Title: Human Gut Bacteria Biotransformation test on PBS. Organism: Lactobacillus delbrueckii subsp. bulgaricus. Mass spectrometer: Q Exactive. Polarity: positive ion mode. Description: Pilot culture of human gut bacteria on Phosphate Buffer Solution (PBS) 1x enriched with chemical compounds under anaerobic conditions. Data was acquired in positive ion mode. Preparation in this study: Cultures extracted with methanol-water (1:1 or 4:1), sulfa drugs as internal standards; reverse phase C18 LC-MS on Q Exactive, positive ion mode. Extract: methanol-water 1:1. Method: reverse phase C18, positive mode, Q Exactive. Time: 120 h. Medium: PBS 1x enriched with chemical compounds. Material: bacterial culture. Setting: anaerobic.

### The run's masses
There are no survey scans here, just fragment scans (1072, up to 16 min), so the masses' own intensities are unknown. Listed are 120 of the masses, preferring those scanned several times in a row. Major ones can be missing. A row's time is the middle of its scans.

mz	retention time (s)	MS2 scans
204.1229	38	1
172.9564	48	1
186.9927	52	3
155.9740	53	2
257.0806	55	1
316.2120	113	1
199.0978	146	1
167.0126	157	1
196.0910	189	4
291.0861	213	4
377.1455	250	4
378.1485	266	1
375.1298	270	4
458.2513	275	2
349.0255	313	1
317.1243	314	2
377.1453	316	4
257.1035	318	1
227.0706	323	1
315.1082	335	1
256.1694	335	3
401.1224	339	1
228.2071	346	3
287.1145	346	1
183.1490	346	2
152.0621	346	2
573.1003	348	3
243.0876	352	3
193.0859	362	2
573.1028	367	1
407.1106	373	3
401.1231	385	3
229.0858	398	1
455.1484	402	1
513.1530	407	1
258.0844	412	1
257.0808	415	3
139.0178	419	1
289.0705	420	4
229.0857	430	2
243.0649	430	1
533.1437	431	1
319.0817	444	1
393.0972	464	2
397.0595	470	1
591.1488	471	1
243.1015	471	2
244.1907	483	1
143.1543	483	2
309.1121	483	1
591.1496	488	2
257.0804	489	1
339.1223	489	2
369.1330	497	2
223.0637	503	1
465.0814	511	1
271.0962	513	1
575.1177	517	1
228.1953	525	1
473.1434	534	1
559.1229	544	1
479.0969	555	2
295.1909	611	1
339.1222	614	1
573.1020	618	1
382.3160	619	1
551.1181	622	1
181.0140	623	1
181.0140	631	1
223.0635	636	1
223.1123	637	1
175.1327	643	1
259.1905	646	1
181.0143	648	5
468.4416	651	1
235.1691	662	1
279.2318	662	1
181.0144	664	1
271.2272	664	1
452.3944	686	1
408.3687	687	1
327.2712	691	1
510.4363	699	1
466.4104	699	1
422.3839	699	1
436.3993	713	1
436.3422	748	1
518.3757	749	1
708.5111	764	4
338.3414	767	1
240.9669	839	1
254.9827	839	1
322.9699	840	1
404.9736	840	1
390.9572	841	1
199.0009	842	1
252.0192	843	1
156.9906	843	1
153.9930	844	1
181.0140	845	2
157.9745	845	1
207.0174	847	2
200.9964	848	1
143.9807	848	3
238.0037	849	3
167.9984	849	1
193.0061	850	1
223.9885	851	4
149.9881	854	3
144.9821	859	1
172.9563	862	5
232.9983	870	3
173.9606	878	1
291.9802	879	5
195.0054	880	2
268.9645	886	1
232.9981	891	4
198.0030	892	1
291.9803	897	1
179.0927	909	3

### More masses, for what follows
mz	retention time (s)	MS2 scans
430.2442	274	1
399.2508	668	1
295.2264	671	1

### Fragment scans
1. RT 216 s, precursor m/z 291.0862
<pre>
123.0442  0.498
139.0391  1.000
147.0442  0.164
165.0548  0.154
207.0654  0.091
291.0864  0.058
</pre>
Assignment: C15H14O6, seen as [M+H]+. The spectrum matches epicatechin, Oc1cc(O)c2c(c1)OC(c1ccc(O)c(O)c1)C(O)C2 (MSI level 2). Could also be 3`,4,4`,5,7-Pentahydroxyflavan (Oc1cc(O)c2c(c1)OC(c1ccc(O)c(O)c1)CC2O).
Peak formulas, by exact mass: m/z 123.0442 C7H7O2+ | m/z 139.0391 C7H7O3+ | m/z 147.0442 C9H7O2+ | m/z 165.0548 C9H9O3+ | m/z 207.0654 C11H11O4+ | m/z 291.0864 precursor

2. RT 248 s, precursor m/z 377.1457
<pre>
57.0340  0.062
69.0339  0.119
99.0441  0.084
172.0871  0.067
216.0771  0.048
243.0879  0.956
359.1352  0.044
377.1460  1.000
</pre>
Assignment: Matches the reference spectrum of Riboflavin. Formula C17H20N4O6, ion [M+H]+, structure Cc1cc2nc3c(=O)[nH]c(=O)nc-3n(CC(O)C(O)C(O)CO)c2cc1C.
Peak formulas, by exact mass: m/z 57.0340 C3H5O+ | m/z 69.0339 C4H5O+ | m/z 99.0441 C5H7O2+ | m/z 172.0871 C10H10N3+ | m/z 216.0771 C11H10N3O2+ | m/z 243.0879 C12H11N4O2+ from *n1c2nc(=O)[nH]c(=O)c-2nc2cc(C)c(C)cc21 | m/z 359.1352 C17H19N4O5+ | m/z 377.1460 precursor

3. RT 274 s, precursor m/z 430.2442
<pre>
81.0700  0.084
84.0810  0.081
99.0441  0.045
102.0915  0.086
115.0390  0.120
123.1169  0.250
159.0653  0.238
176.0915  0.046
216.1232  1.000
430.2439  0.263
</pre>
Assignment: [M+H]+ of C21H35NO8, probably COC(=O)CCC(=O)OCCN1C(C)(C)CC(OC(=O)CCC(=O)OC)CC1(C)C. (p = 0.78).
Ranked candidates for C21H35NO8 [M+H]+: COC(=O)CCC(=O)OCCN1C(C)(C)CC(OC(=O)CCC(=O)OC)CC1(C)C (0.78) | other (0.22)
Peak formulas, by exact mass: m/z 81.0700 C6H9+ | m/z 84.0810 C5H10N+ tetrahydropyridinium (piperidine type) | m/z 99.0441 C5H7O2+ | m/z 102.0915 C5H12NO+ | m/z 115.0390 C5H7O3+ from *C(=O)CCC(=O)OC | m/z 123.1169 C9H15+ | m/z 159.0653 C7H11O4+ from *CCOC(=O)CCC(=O)OC | m/z 176.0915 C7H14NO4+ | m/z 216.1232 C10H18NO4+ | m/z 430.2439 precursor

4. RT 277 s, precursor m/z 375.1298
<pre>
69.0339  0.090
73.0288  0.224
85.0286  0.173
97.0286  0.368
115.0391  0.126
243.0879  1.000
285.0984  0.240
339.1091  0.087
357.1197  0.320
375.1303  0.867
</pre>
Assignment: C17H19N4O6+; most likely C17H18N4O6 as [M+H]+. No structure assigned. (p = 0.99).
Peak formulas, by exact mass: m/z 69.0339 C4H5O+ | m/z 73.0288 C3H5O2+ | m/z 85.0286 C4H5O2+ | m/z 97.0286 C5H5O2+ | m/z 115.0391 C5H7O3+ | m/z 243.0879 C12H11N4O2+ | m/z 285.0984 C14H13N4O3+ | m/z 339.1091 C17H15N4O4+ | m/z 357.1197 C17H17N4O5+ | m/z 375.1303 precursor

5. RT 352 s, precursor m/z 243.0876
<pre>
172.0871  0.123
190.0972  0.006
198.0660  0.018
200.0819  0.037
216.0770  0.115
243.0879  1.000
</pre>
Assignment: Neutral formula C12H10N4O2 ([M+H]+); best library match lumichrome, SMILES c1(C)cc2nc3c(O)nc(O)nc3nc2cc1C.
Peak formulas, by exact mass: m/z 172.0871 C10H10N3+ | m/z 198.0660 C11H8N3O+ | m/z 200.0819 C11H10N3O+ | m/z 216.0770 C11H10N3O2+ | m/z 243.0879 precursor

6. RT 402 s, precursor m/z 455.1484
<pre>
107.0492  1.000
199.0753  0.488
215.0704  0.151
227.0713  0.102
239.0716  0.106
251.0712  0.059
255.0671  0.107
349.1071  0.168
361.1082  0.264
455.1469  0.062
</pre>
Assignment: epsilon-viniferin, C28H22O6, [M+H]+, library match (level 2). SMILES Oc1ccc(C=Cc2cc(O)cc3c2C(c2cc(O)cc(O)c2)C(c2ccc(O)cc2)O3)cc1.
Peak formulas, by exact mass: m/z 107.0492 C7H7O+ | m/z 199.0753 C13H11O2+ | m/z 215.0704 C13H11O3+ | m/z 227.0713 C14H11O3+ | m/z 251.0712 C16H11O3+ | m/z 349.1071 C21H17O5+ | m/z 361.1082 C22H17O5+ | m/z 455.1469 precursor

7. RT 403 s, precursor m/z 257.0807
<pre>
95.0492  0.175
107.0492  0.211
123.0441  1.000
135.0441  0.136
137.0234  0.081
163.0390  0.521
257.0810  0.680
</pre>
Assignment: [M+H]+ of Dihydrodaidzein (C15H12O4); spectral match. O=C1c2ccc(O)cc2OCC1c1ccc(O)cc1.
Peak formulas, by exact mass: m/z 95.0492 C6H7O+ from *c1ccc(O)cc1 | m/z 107.0492 C7H7O+ | m/z 123.0441 C7H7O2+ | m/z 135.0441 C8H7O2+ | m/z 137.0234 C7H5O3+ | m/z 163.0390 C9H7O3+ from *C1COc2cc(O)ccc2C1=O | m/z 257.0810 precursor

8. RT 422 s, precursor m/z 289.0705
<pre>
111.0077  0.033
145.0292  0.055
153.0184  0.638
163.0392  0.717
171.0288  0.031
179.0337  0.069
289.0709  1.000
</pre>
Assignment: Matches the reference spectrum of Eriodictyol. Formula C15H12O6, ion [M+H]+, structure c1(O)cc(O)cc2c1C(=O)CC(c1ccc(O)c(O)c1)O2. Ambiguous: O=C1c2cc(O)cc(O)c2OCC1c1ccc(O)c(O)c1 fits too.
Peak formulas, by exact mass: m/z 111.0077 C5H3O3+ | m/z 145.0292 C9H5O2+ | m/z 153.0184 C7H5O4+ | m/z 163.0392 C9H7O3+ | m/z 171.0288 C7H7O5+ | m/z 179.0337 C9H7O4+ | m/z 289.0709 precursor

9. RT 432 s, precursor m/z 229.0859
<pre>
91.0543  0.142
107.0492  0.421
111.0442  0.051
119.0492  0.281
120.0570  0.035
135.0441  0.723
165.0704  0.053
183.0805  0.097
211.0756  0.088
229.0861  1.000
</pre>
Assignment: [M+H]+ of C14H12O3, probably O=C1C=C(C=Cc2ccc(O)cc2)C=C(O)C1. (p = 0.75).
Ranked candidates for C14H12O3 [M+H]+: O=C1C=C(C=Cc2ccc(O)cc2)C=C(O)C1 (0.75) | other (0.25)
Peak formulas, by exact mass: m/z 91.0543 C7H7+ benzyl/tropylium | m/z 107.0492 C7H7O+ | m/z 111.0442 C6H7O2+ from *C1=CC(=O)CC(O)=C1 | m/z 119.0492 C8H7O+ from *C=Cc1ccc(O)cc1 | m/z 135.0441 C8H7O2+ from *C=CC1=CC(=O)CC(O)=C1 | m/z 165.0704 C13H9+ | m/z 183.0805 C13H11O+ | m/z 211.0756 C14H11O2+ | m/z 229.0861 precursor

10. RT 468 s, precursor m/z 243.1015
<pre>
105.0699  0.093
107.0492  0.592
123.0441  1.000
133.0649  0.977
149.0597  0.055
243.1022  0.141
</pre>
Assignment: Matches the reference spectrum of Equol. Formula C15H14O3, ion [M+H]+, structure Oc1ccc(C2COc3cc(O)ccc3C2)cc1.
Peak formulas, by exact mass: m/z 105.0699 C8H9+ | m/z 107.0492 C7H7O+ hydroxybenzyl | m/z 123.0441 C7H7O2+ | m/z 133.0649 C9H9O+ | m/z 149.0597 C9H9O2+ from *C1COc2cc(O)ccc2C1 | m/z 243.1022 precursor

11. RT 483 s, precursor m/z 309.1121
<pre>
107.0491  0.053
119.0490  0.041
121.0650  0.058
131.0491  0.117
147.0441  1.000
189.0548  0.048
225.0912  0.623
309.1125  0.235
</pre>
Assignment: C19H16O4, seen as [M+H]+. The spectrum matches Bisdemethoxycurcumin, O=C(C=Cc1ccc(O)cc1)CC(=O)C=Cc1ccc(O)cc1 (MSI level 2). The isomer 5-hydroxy-1,7-bis(4-hydroxyphenyl)hepta-1,4,6-trien-3-one (O=C(C=Cc1ccc(O)cc1)C=C(O)C=Cc1ccc(O)cc1) fits about as well.
Peak formulas, by exact mass: m/z 107.0491 C7H7O+ | m/z 119.0490 C8H7O+ | m/z 121.0650 C8H9O+ | m/z 131.0491 C9H7O+ | m/z 147.0441 C9H7O2+ | m/z 189.0548 C11H9O3+ | m/z 225.0912 C15H13O2+ | m/z 309.1125 precursor

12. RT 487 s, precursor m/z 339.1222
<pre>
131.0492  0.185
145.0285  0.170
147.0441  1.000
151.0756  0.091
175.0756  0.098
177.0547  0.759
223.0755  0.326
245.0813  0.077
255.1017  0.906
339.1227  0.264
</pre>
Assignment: C20H18O5, seen as [M+H]+. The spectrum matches Demethoxycurcumin, c1cc(O)ccc1C=CC(=O)CC(=O)C=Cc1ccc(O)c(OC)c1 (MSI level 2). Stereochemistry is not determined.
Peak formulas, by exact mass: m/z 131.0492 C9H7O+ | m/z 145.0285 C9H5O2+ | m/z 147.0441 C9H7O2+ coumaroyl acylium | m/z 151.0756 C9H11O2+ | m/z 175.0756 C11H11O2+ | m/z 177.0547 C10H9O3+ feruloyl acylium | m/z 223.0755 C15H11O2+ | m/z 255.1017 C16H15O3+ | m/z 339.1227 precursor

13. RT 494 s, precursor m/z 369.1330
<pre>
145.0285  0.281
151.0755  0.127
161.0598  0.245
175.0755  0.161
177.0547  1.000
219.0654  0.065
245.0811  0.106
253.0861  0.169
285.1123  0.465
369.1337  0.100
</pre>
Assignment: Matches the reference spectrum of curcumin. Formula C21H20O6, ion [M+H]+, structure COc1cc(C=CC(=O)CC(=O)C=Cc2ccc(O)c(OC)c2)ccc1O. Alternative with the same formula: COc1ccc(C=CC(=O)CC(=O)C=Cc2cccc(O)c2OC)cc1O.
Peak formulas, by exact mass: m/z 145.0285 C9H5O2+ | m/z 151.0755 C9H11O2+ | m/z 161.0598 C10H9O2+ | m/z 175.0755 C11H11O2+ | m/z 177.0547 C10H9O3+ | m/z 219.0654 C12H11O4+ | m/z 245.0811 C14H13O4+ | m/z 253.0861 C16H13O3+ | m/z 285.1123 C17H17O4+ | m/z 369.1337 precursor

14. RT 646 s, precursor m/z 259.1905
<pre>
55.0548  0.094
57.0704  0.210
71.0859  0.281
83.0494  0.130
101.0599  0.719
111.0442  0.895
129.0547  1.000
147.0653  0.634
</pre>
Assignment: Likely Mono(2-ethylhexyl) adipate, CCCCC(CC)COC(=O)CCCCC(=O)O or a close isomer (C14H26O4, [M+H]+). (p = 0.83).
Ranked candidates for C14H26O4 [M+H]+: Mono(2-ethylhexyl) adipate, CCCCC(CC)COC(=O)CCCCC(=O)O (0.40) | Diisobutyl adipate, CC(C)COC(=O)CCCCC(=O)OCC(C)C (0.04) | other (0.56)
Peak formulas, by exact mass: m/z 55.0548 C4H7+ | m/z 57.0704 C4H9+ | m/z 71.0859 C5H11+ | m/z 83.0494 C5H7O+ | m/z 101.0599 C5H9O2+ | m/z 111.0442 C6H7O2+ | m/z 129.0547 C6H9O3+ | m/z 147.0653 C6H11O4+

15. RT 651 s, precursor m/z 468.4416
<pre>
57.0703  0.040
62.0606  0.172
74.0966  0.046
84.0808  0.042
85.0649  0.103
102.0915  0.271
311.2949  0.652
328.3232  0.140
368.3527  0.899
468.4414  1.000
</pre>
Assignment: Likely CCCCCCCCCCCCCCCCCC(=O)OCCN1C(C)(C)CC(O)CC1(C)C or a close isomer (C29H57NO3, [M+H]+). (p = 0.72).
Peak formulas, by exact mass: m/z 57.0703 C4H9+ | m/z 62.0606 C2H8NO+ | m/z 74.0966 C4H12N+ | m/z 84.0808 C5H10N+ | m/z 85.0649 C5H9O+ | m/z 102.0915 C5H12NO+ | m/z 311.2949 C20H39O2+ | m/z 368.3527 C23H46NO2+ | m/z 468.4414 precursor

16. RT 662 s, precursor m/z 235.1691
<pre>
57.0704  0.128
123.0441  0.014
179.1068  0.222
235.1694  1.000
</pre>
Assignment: [M+H]+ of C15H22O2, probably 3,5-Ditert-butyl-4-hydroxybenzaldehyde, CC(C)(C)c1cc(C=O)cc(C(C)(C)C)c1O. (p = 0.88).
Ranked candidates for C15H22O2 [M+H]+: 3,5-Ditert-butyl-4-hydroxybenzaldehyde, CC(C)(C)c1cc(C=O)cc(C(C)(C)C)c1O (0.88) | 3,5-Di-tert-butylsalicylaldehyde, CC(C)(C)c1cc(C=O)c(O)c(C(C)(C)C)c1 (0.06) | other (0.06)
Peak formulas, by exact mass: m/z 57.0704 C4H9+ from *C(C)(C)C | m/z 123.0441 C7H7O2+ | m/z 179.1068 C11H15O2+ from *c1cc(C=O)cc(C(C)(C)C)c1O | m/z 235.1694 precursor

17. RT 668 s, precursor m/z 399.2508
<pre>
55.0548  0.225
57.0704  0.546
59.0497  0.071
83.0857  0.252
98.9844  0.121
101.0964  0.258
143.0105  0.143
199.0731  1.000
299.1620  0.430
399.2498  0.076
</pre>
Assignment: [M+H]+ of C18H39O7P: Tri(butoxyethyl)phosphate, CCCCOCCOP(=O)(OCCOCCCC)OCCOCCCC. (p = 0.97).
Ranked candidates for C18H39O7P [M+H]+: Tri(butoxyethyl)phosphate, CCCCOCCOP(=O)(OCCOCCCC)OCCOCCCC (0.97) | other (0.03)
Peak formulas, by exact mass: m/z 55.0548 C4H7+ | m/z 57.0704 C4H9+ from *CCCC | m/z 59.0497 C3H7O+ | m/z 83.0857 C6H11+ | m/z 98.9844 H4O4P+ | m/z 101.0964 C6H13O+ from *CCOCCCC | m/z 143.0105 C2H8O5P+ | m/z 199.0731 C6H16O5P+ | m/z 299.1620 C12H28O6P+ from *OP(=O)(OCCOCCCC)OCCOCCCC | m/z 399.2498 precursor

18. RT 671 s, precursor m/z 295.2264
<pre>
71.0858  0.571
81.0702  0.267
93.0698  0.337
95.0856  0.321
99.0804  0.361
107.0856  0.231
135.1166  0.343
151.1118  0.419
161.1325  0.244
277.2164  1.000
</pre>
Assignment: Tentatively the lipid FA 18:3;O (C18H30O3, [M+H]+). (p = 0.55).
Peak formulas, by exact mass: m/z 71.0858 C5H11+ | m/z 81.0702 C6H9+ | m/z 93.0698 C7H9+ | m/z 95.0856 C7H11+ | m/z 99.0804 C6H11O+ | m/z 107.0856 C8H11+ | m/z 135.1166 C10H15+ | m/z 151.1118 C10H15O+ | m/z 161.1325 C12H17+ | m/z 277.2164 C18H29O2+

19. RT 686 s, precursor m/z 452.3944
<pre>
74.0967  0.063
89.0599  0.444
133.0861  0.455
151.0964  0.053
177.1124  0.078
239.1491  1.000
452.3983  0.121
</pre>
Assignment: Likely CCCCCCCCCCCCCCOCCOCCOCCOCCOCCO or a close isomer (C24H50O6, [M+NH4]+). (p = 0.73).
Peak formulas, by exact mass: m/z 151.0964 C6H15O4+ | m/z 239.1491 C10H23O6+ | m/z 452.3983 precursor

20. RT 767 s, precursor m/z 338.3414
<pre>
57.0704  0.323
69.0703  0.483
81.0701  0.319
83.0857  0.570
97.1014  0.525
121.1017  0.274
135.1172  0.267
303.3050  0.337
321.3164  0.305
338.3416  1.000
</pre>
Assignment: [M+H]+ of FA 22:1 amide, C22H43NO; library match, given at the level the spectrum supports. Double-bond position and branching are not determined.
Peak formulas, by exact mass: m/z 57.0704 C4H9+ | m/z 69.0703 C5H9+ | m/z 81.0701 C6H9+ | m/z 83.0857 C6H11+ | m/z 97.1014 C7H13+ | m/z 121.1017 C9H13+ | m/z 135.1172 C10H15+ | m/z 303.3050 C22H39+ | m/z 321.3164 C22H41O+ | m/z 338.3416 precursor

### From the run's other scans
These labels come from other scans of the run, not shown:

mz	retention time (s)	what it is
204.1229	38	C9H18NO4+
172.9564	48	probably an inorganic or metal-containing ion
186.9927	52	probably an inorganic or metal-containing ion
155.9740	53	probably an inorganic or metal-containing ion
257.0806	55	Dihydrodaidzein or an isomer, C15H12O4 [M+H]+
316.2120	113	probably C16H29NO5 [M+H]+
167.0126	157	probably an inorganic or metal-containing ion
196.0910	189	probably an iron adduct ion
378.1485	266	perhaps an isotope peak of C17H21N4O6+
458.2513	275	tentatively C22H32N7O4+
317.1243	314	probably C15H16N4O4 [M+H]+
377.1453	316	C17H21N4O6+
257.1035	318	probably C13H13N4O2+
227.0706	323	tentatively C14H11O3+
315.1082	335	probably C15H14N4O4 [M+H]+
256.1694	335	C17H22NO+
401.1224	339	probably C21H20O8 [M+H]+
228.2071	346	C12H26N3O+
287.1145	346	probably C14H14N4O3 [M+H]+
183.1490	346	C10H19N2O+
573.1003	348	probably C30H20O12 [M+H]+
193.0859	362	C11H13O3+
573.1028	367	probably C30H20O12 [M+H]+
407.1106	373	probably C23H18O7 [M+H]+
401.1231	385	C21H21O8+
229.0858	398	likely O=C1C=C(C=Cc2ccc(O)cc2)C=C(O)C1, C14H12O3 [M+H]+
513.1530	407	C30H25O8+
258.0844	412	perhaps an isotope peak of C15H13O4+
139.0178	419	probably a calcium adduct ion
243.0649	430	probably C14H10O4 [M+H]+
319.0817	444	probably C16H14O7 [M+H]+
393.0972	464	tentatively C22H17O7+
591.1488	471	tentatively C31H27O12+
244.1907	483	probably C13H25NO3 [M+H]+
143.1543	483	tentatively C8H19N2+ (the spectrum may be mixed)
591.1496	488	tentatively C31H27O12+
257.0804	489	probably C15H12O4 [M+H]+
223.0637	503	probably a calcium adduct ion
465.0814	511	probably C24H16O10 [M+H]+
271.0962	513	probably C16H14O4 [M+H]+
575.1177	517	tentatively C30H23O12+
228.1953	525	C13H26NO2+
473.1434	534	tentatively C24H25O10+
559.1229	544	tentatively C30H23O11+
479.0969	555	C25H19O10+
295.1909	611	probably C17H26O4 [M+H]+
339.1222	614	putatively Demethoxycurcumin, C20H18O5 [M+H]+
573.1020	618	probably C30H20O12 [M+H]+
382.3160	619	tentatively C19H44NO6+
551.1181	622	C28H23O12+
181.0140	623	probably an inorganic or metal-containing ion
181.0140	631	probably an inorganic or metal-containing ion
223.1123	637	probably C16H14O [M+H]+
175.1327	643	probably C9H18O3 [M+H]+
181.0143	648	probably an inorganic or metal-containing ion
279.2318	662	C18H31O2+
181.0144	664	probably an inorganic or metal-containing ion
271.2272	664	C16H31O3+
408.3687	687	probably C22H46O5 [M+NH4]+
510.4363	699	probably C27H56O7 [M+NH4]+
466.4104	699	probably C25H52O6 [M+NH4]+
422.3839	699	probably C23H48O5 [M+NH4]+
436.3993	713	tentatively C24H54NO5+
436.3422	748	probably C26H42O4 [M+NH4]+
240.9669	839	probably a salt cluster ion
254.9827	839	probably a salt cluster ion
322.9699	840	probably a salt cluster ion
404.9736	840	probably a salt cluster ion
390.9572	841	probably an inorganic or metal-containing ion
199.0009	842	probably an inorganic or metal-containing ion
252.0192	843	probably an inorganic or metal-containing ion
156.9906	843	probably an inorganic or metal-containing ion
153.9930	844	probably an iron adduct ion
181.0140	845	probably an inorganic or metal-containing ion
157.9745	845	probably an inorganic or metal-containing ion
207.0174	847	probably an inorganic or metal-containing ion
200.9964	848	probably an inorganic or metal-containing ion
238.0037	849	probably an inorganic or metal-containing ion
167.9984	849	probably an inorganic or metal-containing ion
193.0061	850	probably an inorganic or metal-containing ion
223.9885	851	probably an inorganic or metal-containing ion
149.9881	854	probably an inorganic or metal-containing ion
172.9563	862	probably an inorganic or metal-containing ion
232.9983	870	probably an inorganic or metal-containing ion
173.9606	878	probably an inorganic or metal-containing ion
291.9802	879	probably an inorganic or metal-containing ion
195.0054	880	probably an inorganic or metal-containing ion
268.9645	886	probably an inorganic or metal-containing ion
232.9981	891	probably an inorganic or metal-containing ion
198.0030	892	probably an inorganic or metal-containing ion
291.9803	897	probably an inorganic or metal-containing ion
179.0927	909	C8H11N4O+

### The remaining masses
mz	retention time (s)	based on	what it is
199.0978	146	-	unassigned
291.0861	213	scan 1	putatively epicatechin or an isomer, C15H14O6 [M+H]+
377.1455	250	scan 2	putatively Riboflavin, C17H20N4O6 [M+H]+
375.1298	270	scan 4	probably C17H18N4O6 [M+H]+
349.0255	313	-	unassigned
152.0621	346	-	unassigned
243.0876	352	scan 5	putatively lumichrome, C12H10N4O2 [M+H]+
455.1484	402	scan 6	putatively epsilon-viniferin, C28H22O6 [M+H]+
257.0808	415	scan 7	putatively Dihydrodaidzein, C15H12O4 [M+H]+
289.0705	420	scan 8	putatively Eriodictyol or an isomer, C15H12O6 [M+H]+
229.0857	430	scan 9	likely O=C1C=C(C=Cc2ccc(O)cc2)C=C(O)C1, C14H12O3 [M+H]+
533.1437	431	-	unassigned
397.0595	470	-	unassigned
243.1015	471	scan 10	putatively Equol, C15H14O3 [M+H]+
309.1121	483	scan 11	putatively Bisdemethoxycurcumin or an isomer, C19H16O4 [M+H]+
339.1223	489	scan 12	putatively Demethoxycurcumin, C20H18O5 [M+H]+
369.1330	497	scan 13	putatively curcumin or an isomer, C21H20O6 [M+H]+
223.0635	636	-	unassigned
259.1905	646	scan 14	likely Mono(2-ethylhexyl) adipate or an isomer, C14H26O4 [M+H]+, usually a lab contaminant
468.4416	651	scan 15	likely CCCCCCCCCCCCCCCCCC(=O)OCCN1C(C)(C)CC(O)CC1(C)C or an isomer, C29H57NO3 [M+H]+, usually a lab contaminant
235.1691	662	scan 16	likely 3,5-Ditert-butyl-4-hydroxybenzaldehyde, C15H22O2 [M+H]+, usually a lab contaminant
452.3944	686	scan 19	likely CCCCCCCCCCCCCCOCCOCCOCCOCCOCCO or an isomer, C24H50O6 [M+NH4]+, usually a lab contaminant
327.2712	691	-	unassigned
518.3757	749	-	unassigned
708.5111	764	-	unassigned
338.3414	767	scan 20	putatively FA 22:1 amide, C22H43NO [M+H]+, usually a lab contaminant
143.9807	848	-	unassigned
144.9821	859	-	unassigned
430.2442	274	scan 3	likely COC(=O)CCC(=O)OCCN1C(C)(C)CC(OC(=O)CCC(=O)OC)CC1(C)C, C21H35NO8 [M+H]+, usually a lab contaminant
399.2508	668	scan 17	Tri(butoxyethyl)phosphate, C18H39O7P [M+H]+, usually a lab contaminant
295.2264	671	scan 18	tentatively FA 18:3;O, C18H30O3 [M+H]+

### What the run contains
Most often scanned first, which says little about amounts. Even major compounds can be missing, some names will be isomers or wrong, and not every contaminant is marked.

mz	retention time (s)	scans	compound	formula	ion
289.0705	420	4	putatively Eriodictyol or an isomer	C15H12O6	[M+H]+
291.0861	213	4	putatively epicatechin or an isomer	C15H14O6	[M+H]+
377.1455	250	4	putatively Riboflavin	C17H20N4O6	[M+H]+
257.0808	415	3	putatively Dihydrodaidzein	C15H12O4	[M+H]+
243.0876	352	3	putatively lumichrome	C12H10N4O2	[M+H]+
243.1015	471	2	putatively Equol	C15H14O3	[M+H]+
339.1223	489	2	putatively Demethoxycurcumin	C20H18O5	[M+H]+
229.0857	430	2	likely O=C1C=C(C=Cc2ccc(O)cc2)C=C(O)C1	C14H12O3	[M+H]+
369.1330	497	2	putatively curcumin or an isomer	C21H20O6	[M+H]+
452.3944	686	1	likely CCCCCCCCCCCCCCOCCOCCOCCOCCOCCO or an isomer, usually a lab contaminant	C24H50O6	[M+NH4]+
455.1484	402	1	putatively epsilon-viniferin	C28H22O6	[M+H]+
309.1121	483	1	putatively Bisdemethoxycurcumin or an isomer	C19H16O4	[M+H]+
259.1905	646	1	likely Mono(2-ethylhexyl) adipate or an isomer, usually a lab contaminant	C14H26O4	[M+H]+
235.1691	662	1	likely 3,5-Ditert-butyl-4-hydroxybenzaldehyde, usually a lab contaminant	C15H22O2	[M+H]+
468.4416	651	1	likely CCCCCCCCCCCCCCCCCC(=O)OCCN1C(C)(C)CC(O)CC1(C)C or an isomer, usually a lab contaminant	C29H57NO3	[M+H]+
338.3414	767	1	putatively FA 22:1 amide, usually a lab contaminant	C22H43NO	[M+H]+
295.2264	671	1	tentatively FA 18:3;O	C18H30O3	[M+H]+
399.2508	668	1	Tri(butoxyethyl)phosphate, usually a lab contaminant	C18H39O7P	[M+H]+
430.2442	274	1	likely COC(=O)CCC(=O)OCCN1C(C)(C)CC(OC(=O)CCC(=O)OC)CC1(C)C, usually a lab contaminant	C21H35NO8	[M+H]+